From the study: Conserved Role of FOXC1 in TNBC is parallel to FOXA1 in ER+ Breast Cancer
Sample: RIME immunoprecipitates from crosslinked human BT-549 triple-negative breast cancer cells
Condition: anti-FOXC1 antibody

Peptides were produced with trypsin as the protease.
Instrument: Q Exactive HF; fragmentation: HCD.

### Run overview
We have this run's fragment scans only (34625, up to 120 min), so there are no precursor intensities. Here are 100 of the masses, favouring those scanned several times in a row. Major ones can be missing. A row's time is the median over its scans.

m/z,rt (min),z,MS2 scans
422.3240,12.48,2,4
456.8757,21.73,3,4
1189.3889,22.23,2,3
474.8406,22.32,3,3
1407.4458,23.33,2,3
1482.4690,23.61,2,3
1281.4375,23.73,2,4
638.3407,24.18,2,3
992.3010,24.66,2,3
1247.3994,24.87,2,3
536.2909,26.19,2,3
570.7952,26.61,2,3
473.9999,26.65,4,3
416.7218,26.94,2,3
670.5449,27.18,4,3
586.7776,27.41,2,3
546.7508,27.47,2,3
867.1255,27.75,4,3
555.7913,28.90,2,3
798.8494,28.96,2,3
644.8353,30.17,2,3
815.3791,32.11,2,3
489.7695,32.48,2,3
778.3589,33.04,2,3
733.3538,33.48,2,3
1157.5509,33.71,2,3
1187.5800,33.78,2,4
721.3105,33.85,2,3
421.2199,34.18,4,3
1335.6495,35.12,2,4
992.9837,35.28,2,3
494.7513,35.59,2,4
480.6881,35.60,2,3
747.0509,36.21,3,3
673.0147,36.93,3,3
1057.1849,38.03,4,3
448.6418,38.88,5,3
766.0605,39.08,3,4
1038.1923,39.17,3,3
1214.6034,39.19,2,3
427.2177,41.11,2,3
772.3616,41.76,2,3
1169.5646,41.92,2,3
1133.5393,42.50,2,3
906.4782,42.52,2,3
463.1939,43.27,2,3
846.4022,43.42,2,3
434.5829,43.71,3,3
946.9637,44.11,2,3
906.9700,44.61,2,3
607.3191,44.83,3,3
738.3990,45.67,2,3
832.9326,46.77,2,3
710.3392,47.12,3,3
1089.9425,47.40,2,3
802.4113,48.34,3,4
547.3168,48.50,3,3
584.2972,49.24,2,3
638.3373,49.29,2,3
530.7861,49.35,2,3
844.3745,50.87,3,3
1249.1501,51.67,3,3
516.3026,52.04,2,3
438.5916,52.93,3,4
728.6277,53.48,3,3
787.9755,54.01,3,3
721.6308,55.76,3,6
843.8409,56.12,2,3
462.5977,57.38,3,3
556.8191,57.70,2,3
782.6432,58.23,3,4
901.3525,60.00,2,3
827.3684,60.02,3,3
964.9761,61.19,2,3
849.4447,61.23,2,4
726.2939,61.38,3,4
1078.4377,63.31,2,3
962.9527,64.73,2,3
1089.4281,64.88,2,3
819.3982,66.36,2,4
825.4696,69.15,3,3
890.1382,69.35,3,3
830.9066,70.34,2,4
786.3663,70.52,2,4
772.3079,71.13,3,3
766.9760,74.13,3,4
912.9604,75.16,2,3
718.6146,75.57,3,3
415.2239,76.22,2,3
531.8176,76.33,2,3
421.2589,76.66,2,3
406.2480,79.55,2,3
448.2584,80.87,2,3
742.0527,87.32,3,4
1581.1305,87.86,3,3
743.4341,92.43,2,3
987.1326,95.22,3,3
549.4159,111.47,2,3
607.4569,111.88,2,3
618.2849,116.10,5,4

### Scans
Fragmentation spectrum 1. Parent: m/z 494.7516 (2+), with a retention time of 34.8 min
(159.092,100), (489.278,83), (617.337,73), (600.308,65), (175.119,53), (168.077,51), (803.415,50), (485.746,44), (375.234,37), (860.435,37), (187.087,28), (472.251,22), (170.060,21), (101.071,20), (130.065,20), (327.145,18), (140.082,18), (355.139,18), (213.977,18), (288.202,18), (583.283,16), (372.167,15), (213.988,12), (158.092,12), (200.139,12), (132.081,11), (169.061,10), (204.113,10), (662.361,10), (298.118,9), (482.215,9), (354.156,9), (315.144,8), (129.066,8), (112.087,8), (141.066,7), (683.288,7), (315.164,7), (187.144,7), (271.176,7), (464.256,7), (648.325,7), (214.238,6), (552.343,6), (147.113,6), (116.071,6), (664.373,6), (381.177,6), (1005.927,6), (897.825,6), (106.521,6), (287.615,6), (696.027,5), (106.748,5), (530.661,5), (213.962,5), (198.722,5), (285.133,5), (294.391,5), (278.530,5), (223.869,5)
Peptide: QGWQNSIR - confident
Labelled peaks:
y1	175.119
y2	288.202
y3	375.234
y4	489.278
y5	617.337
y6	803.415
y7	860.435
b3	372.167
y2-NH3	271.176
y4-NH3	472.251
y5-NH3	600.308
b2-H2O	168.077
b2-NH3	169.061
b3-H2O	354.156
b3-NH3	355.139
b4-H2O	482.215
b6-H2O	683.288
a1	101.071
a2	158.092
p-H2O^2	485.746
internal WQ	315.144
internal NSI	315.164
R-NH3 immonium	112.087
W immonium	159.092

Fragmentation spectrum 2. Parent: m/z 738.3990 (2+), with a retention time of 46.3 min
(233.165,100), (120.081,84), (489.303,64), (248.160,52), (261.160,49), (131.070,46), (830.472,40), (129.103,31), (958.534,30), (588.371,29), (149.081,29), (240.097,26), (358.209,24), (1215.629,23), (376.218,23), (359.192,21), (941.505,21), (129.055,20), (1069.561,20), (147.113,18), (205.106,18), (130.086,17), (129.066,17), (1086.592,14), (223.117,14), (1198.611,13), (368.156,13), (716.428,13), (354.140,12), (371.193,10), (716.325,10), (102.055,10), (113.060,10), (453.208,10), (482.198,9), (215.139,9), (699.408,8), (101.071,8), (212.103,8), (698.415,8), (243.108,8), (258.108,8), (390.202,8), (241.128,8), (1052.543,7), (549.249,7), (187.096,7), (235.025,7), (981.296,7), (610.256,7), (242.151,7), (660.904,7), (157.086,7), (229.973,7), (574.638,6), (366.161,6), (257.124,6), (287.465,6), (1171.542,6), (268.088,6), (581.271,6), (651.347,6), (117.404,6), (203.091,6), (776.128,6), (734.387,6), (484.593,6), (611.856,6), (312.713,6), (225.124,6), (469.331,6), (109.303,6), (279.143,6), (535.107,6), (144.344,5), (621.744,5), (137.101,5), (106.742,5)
Peptide: FLEQQNQVLQTK - confident
Labelled peaks:
y1	147.113
y2	248.160
y3	376.218
y4	489.303
y5	588.371
y6	716.428
y7	830.472
y8	958.534
y9	1086.592
y10	1215.629
b2	261.160
b3	390.202
y1-H2O	129.103
y1-NH3	130.086
y3-H2O	358.209
y3-NH3	359.192
y6-H2O	698.415
y6-NH3	699.408
y8-NH3	941.505
y9-NH3	1069.561
y10-NH3	1198.611
a2	233.165
internal EQ-H2O	240.097
internal LQ	242.151
internal QN	243.108
internal QQ	257.124
internal EQ	258.108
internal LEQ	371.193
Q immonium	101.071
E immonium	102.055
F immonium	120.081

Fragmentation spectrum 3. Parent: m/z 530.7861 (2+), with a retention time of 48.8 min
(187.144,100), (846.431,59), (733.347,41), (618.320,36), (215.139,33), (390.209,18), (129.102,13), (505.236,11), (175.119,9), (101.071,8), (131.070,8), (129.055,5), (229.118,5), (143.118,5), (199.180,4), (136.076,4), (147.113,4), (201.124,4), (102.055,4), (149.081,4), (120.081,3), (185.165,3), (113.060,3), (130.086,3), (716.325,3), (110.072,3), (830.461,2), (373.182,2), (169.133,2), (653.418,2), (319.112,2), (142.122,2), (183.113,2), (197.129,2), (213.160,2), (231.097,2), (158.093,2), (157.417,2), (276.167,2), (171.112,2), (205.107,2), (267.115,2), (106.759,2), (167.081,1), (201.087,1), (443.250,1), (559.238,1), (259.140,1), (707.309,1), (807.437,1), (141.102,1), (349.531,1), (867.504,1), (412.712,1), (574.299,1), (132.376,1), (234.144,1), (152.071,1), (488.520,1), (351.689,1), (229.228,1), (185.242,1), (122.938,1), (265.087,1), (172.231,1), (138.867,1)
Peptide: TLLDIDNTR - confident
Labelled peaks:
y1	175.119
y2	276.167
y3	390.209
y4	505.236
y5	618.320
y6	733.347
y7	846.431
b2	215.139
b4	443.250
y1-NH3	158.093
y2-NH3	259.140
y3-NH3	373.182
y6-NH3	716.325
b2-H2O	197.129
a2	187.144
internal LD-CO	201.124
internal LD	229.118

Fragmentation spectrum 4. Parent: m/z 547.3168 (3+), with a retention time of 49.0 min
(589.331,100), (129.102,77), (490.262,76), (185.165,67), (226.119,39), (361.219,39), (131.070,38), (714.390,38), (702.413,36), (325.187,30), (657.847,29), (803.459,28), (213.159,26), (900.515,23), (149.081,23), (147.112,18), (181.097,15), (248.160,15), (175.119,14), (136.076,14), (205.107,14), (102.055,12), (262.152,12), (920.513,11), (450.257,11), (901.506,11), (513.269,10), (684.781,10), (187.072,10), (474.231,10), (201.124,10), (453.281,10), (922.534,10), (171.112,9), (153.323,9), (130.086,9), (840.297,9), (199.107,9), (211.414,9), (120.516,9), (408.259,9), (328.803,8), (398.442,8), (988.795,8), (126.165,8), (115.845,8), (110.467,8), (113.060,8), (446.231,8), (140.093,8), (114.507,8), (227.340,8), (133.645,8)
Peptide: KVPQVSTPTLVEVSR - confident
Labelled peaks:
y1	175.119
y2	262.152
y3	361.219
y4	490.262
y5	589.331
y6	702.413
y7	803.459
y8	900.515
b4	453.281
b9-H2O	920.513
internal VPQ	325.187
internal PQVST	513.269
E immonium	102.055

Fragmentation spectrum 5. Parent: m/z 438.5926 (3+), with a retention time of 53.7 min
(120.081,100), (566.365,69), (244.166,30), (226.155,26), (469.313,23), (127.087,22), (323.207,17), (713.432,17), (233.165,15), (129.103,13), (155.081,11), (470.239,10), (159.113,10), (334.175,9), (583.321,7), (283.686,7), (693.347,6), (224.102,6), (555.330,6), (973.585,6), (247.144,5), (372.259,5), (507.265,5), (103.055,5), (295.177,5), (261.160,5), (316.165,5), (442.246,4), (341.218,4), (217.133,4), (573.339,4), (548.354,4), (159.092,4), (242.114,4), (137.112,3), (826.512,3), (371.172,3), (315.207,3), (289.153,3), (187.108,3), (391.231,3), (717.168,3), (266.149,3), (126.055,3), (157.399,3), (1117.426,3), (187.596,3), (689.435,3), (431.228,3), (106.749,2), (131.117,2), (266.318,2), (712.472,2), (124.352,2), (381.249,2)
Peptide: GPSVFLFPPKPK - confident
Labelled peaks:
y2	244.166
y3	372.259
y4	469.313
y5	566.365
y5^2	283.686
y6	713.432
y7	826.512
y8	973.585
b2	155.081
b3	242.114
y1-H2O	129.103
y2-H2O	226.155
b3-H2O	224.102
b5-H2O	470.239
b6-H2O	583.321
a2	127.087
internal SV-CO	159.113
internal SV	187.108
internal FL-CO	233.165
internal VF	247.144
internal FL	261.160
internal SVF-H2O	316.165
internal PPK	323.207
internal SVF	334.175
internal PSVF	431.228
F immonium	120.081

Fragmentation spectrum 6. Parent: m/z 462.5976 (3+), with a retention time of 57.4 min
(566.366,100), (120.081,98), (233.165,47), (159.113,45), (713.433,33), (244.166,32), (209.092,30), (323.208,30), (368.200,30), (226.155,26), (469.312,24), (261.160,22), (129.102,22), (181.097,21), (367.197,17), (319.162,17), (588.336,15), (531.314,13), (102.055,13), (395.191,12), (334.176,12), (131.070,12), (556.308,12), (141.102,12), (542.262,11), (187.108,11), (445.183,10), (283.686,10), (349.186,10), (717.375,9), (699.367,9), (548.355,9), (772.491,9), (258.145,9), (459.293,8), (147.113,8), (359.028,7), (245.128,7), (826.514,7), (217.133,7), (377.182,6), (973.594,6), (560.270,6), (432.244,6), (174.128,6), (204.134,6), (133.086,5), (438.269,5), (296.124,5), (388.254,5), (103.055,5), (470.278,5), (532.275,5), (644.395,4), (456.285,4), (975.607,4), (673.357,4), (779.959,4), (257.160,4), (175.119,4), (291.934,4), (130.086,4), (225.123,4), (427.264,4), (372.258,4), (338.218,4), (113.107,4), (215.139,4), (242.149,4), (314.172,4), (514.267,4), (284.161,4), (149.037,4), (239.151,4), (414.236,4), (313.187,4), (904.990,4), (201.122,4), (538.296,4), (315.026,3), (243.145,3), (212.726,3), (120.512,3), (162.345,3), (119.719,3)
Peptide: NKLAELEEALQK - fairly confident
Labelled peaks:
y1	147.113
y3	388.254
y4	459.293
y5	588.336
y6	717.375
b2	243.145
b4	427.264
b5	556.308
y1-H2O	129.102
y1-NH3	130.086
y2-H2O	257.160
y2-NH3	258.145
y6-H2O	699.367
b3-H2O	338.218
b5-H2O	538.296
E immonium	102.055

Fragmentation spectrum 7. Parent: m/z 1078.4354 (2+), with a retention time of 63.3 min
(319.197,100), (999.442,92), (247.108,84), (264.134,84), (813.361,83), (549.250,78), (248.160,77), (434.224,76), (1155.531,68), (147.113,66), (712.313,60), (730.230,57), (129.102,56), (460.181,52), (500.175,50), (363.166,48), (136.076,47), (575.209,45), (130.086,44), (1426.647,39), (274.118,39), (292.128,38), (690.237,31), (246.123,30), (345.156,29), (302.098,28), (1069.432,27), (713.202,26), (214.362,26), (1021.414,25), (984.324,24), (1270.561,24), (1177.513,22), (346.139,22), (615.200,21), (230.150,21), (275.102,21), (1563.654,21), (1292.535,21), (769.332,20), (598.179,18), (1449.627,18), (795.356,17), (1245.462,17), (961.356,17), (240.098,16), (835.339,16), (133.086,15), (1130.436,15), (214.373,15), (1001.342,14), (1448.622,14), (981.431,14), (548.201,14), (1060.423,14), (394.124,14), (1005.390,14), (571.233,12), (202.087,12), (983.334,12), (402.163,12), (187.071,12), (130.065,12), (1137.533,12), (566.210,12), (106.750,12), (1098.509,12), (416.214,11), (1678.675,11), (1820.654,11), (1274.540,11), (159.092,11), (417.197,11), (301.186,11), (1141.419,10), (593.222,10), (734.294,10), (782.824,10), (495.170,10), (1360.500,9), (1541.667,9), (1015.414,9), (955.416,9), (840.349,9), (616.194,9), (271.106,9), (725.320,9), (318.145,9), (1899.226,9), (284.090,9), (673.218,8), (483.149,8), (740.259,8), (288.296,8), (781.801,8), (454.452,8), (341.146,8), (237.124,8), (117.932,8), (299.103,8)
Peptide: QYANDNGVDGVWTYDDATK + an aluminium ion in place of three protons (+23.958 Da) (site open) - fairly confident
Labelled peaks:
y1	147.113
y2	248.160
y3	319.197
y4	434.224
y5	549.250
y6	712.313
y7	813.361
y8	999.442
y9	1098.509
y10	1155.531
y11	1270.561
y13	1426.647
y15^2	840.349
b2	292.128
b3	363.166
b5	616.194
b6	730.230
y1-H2O	129.102
y1-NH3	130.086
y2-H2O	230.150
y3-H2O	301.186
y4-H2O	416.214
y4-NH3	417.197
y7-H2O	795.356
y8-H2O	981.431
b2-H2O	274.118
b2-NH3	275.102
b3-H2O	345.156
b3-NH3	346.139
b4-NH3	460.181
b5-H2O	598.179
b9-H2O	983.334
b9-NH3	984.324
b16-NH3	1820.654
a2	264.134
p-H2O^2	1069.432
internal DA	187.071
internal DDA	302.098
internal YDD	394.124
internal TYDD	495.170
Y immonium	136.076
W immonium	159.092

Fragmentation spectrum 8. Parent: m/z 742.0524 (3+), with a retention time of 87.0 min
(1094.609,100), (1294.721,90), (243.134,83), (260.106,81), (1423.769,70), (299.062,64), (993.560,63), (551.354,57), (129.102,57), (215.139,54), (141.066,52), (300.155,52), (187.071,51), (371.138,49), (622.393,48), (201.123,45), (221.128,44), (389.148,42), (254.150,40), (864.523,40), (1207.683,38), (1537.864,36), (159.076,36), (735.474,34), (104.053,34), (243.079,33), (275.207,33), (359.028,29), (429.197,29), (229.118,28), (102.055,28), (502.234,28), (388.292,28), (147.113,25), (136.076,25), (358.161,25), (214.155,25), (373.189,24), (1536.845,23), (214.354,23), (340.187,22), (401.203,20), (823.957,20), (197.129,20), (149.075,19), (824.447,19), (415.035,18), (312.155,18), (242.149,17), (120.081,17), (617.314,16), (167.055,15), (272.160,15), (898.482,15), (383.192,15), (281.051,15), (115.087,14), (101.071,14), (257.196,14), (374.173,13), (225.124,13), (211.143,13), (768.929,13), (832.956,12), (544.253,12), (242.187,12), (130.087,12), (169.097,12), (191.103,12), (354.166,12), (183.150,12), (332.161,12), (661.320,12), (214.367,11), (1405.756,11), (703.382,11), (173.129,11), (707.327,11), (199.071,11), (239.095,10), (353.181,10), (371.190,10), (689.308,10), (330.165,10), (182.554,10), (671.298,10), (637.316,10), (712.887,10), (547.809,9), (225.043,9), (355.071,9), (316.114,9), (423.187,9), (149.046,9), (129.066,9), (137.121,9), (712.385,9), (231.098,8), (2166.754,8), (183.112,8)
Peptide: ADLEMQIESLTEELAYLKK - confident
Labelled peaks:
y1	147.113
y2	275.207
y3	388.292
y4	551.354
y5	622.393
y6	735.474
y7	864.523
y8	993.560
y9	1094.609
y9^2	547.809
y10	1207.683
y11	1294.721
y12	1423.769
y12^2	712.385
y13	1536.845
y13^2	768.929
y14^2	832.956
y15^2	898.482
b2	187.071
b3	300.155
b4	429.197
y1-H2O	129.102
y1-NH3	130.087
y2-H2O	257.196
y12-H2O	1405.756
y12-H2O^2	703.382
y14-H2O^2	823.957
y14-NH3^2	824.447
a2	159.076
a3	272.160
a4	401.203
internal SL-CO	173.129
internal SL-H2O	183.112
internal LT-H2O	197.129
internal SL	201.123
internal QI-CO	214.155
internal LT	215.139
internal LE-H2O	225.124
internal DL	229.118
internal TE	231.098
internal QI	242.149
internal LK	242.187
internal LE	243.134
internal MQ	260.106
internal IES-H2O	312.155
internal IES	330.165
internal QIE-H2O	353.181
internal DLE	358.161
internal EMQ-H2O	371.138
internal QIE	371.190
internal MQI	373.189
internal LEM	374.173
internal EMQ	389.148
internal LEMQ	502.234
Q immonium	101.071
E immonium	102.055
M immonium	104.053
Y immonium	136.076
y12^2+i	712.887

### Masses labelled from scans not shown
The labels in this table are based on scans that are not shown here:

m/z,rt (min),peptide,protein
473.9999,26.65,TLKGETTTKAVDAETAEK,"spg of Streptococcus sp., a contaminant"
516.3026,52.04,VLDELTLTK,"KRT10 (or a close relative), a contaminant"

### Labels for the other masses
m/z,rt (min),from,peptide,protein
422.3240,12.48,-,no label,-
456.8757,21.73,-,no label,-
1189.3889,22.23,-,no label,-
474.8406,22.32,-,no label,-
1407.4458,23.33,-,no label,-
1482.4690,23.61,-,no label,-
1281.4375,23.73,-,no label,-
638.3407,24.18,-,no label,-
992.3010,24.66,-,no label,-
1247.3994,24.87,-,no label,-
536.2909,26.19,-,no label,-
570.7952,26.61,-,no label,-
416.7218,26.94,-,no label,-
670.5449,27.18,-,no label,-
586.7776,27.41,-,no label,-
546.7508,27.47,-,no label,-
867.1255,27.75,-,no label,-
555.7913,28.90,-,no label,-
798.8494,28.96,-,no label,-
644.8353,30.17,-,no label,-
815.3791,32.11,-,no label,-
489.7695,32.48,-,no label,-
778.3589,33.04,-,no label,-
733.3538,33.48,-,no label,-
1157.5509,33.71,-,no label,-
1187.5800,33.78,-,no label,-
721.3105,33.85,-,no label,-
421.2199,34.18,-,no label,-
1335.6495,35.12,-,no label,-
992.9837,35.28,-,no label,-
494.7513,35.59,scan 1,QGWQNSIR,FOXC1 (or a close relative)
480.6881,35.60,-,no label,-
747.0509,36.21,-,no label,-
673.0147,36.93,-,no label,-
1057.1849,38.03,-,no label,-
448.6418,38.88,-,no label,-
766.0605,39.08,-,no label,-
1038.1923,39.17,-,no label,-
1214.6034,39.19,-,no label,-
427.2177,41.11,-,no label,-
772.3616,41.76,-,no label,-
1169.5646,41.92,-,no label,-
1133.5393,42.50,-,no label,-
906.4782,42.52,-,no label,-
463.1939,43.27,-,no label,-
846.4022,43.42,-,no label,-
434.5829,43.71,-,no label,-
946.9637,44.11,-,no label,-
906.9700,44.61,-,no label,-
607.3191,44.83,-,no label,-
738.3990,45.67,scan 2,FLEQQNQVLQTK,"KRT1 (or a close relative), a contaminant"
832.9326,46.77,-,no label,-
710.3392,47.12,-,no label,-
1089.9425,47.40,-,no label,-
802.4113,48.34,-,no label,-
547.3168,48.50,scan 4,KVPQVSTPTLVEVSR,"ALB of Bos taurus, a contaminant"
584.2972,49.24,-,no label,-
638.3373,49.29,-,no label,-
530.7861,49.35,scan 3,TLLDIDNTR,"KRT9 (or a close relative), a contaminant"
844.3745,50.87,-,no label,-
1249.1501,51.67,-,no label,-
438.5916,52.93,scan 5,GPSVFLFPPKPK,IGHG2 (or a close relative)
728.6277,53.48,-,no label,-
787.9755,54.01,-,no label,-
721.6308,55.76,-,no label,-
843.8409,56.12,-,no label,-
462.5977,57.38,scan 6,NKLAELEEALQK,"KRT5 (or a close relative), a contaminant"
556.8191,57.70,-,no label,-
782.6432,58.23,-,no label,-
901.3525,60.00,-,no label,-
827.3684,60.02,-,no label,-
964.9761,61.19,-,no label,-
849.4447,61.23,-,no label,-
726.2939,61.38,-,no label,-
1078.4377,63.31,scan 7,"QYANDNGVDGVWTYDDATK plus an aluminium ion in place of three protons (+23.958 Da), site not determined","spg of Streptococcus sp., a contaminant"
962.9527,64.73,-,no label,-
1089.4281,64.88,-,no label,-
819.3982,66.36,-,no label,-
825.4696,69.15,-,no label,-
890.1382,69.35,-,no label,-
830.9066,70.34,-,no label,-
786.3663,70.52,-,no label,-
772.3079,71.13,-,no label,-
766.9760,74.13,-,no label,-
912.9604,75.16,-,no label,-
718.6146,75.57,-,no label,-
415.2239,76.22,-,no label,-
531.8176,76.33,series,"probably an ethoxylated polymer, one of a series with steps of C2H4O",-
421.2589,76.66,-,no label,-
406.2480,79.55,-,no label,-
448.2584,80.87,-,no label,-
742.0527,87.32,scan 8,ADLEMQIESLTEELAYLKK,"KRT10 (or a close relative), a contaminant"
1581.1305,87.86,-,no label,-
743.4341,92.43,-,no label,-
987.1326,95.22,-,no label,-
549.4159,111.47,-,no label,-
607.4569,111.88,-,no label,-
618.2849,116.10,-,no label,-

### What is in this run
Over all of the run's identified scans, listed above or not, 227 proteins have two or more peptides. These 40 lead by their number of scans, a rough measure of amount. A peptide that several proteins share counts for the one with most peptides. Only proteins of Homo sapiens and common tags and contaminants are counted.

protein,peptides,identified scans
"Immunoglobulin G-binding protein G (spg, P06654, Streptococcus sp.), a common contaminant",68,539
"Keratin, type II cytoskeletal 1 (KRT1, P04264), a common contaminant",57,153
"Keratin, type I cytoskeletal 9 (KRT9, P35527), a common contaminant",37,126
"Keratin, type I cytoskeletal 10 (KRT10, P13645), a common contaminant",35,106
"Albumin (ALB, P02769, Bos taurus), a common contaminant",22,89
"Keratin, type II cytoskeletal 2 epidermal (KRT2, P35908), a common contaminant",35,77
"Forkhead box protein C1 (FOXC1, Q12948)",25,65
"Vimentin (VIM, P08670)",28,49
"Prelamin-A/C (LMNA, P02545)",22,29
"Keratin, type I cytoskeletal 14 (KRT14, P02533), a common contaminant",20,28
"Keratin, type II cytoskeletal 5 (KRT5, P13647), a common contaminant",17,28
"Heterogeneous nuclear ribonucleoproteins A2/B1 (HNRNPA2B1, P22626)",16,28
"Heterogeneous nuclear ribonucleoprotein M (HNRNPM, P52272)",20,27
"Heterogeneous nuclear ribonucleoprotein K (HNRNPK, P61978)",13,26
"Actin, cytoplasmic 2 (ACTG1, P63261) (or a close relative)",12,26
"Keratin, type I cytoskeletal 16 (KRT16, P08779), a common contaminant",13,25
"Trypsin (P00761, Sus scrofa), a common contaminant",8,24
"Alpha-2-macroglobulin (A2M, Q7SIH1, Bos taurus), a common contaminant",15,22
"Desmoplakin (DSP, P15924)",19,21
"Heterogeneous nuclear ribonucleoprotein A1 (HNRNPA1, P09651)",11,20
"Matrin-3 (MATR3, P43243)",14,19
"Heat shock cognate 71 kDa protein (HSPA8, P11142)",13,19
"Polypyrimidine tract-binding protein 1 (PTBP1, P26599)",8,19
"FK506-binding protein 15 (FKBP15, Q5T1M5)",18,18
"Immunoglobulin heavy constant gamma 2 (IGHG2, P01859)",4,18
"Heterogeneous nuclear ribonucleoproteins C1/C2 (HNRNPC, P07910)",9,16
"Heterogeneous nuclear ribonucleoprotein A3 (HNRNPA3, P51991)",14,15
"Nucleolin (NCL, P19338)",13,14
"Non-POU domain-containing octamer-binding protein (NONO, Q15233)",10,14
"Keratin, type II cytoskeletal 6A (KRT6A, P02538) (or a close relative), a common contaminant",8,14
"Probable ATP-dependent RNA helicase DDX17 (DDX17, Q92841)",12,13
"Tubulin beta-3 chain (TUBB3, Q13509) (or a close relative)",8,13
"Heterogeneous nuclear ribonucleoprotein H (HNRNPH1, P31943)",7,13
"Complement C3 (C3, Q2UVX4, Bos taurus), a common contaminant",12,12
"ATP-dependent RNA helicase A (DHX9, Q08211)",11,12
"Elongation factor 1-alpha 1 (EEF1A1, P68104) (or a close relative)",8,12
"Histone H4 (H4C1, P62805)",7,12
"Immunoglobulin kappa constant (IGKC, P01834)",4,11
"Filamin-A (FLNA, P21333)",10,10
"Annexin A2 (ANXA2, P07355)",9,10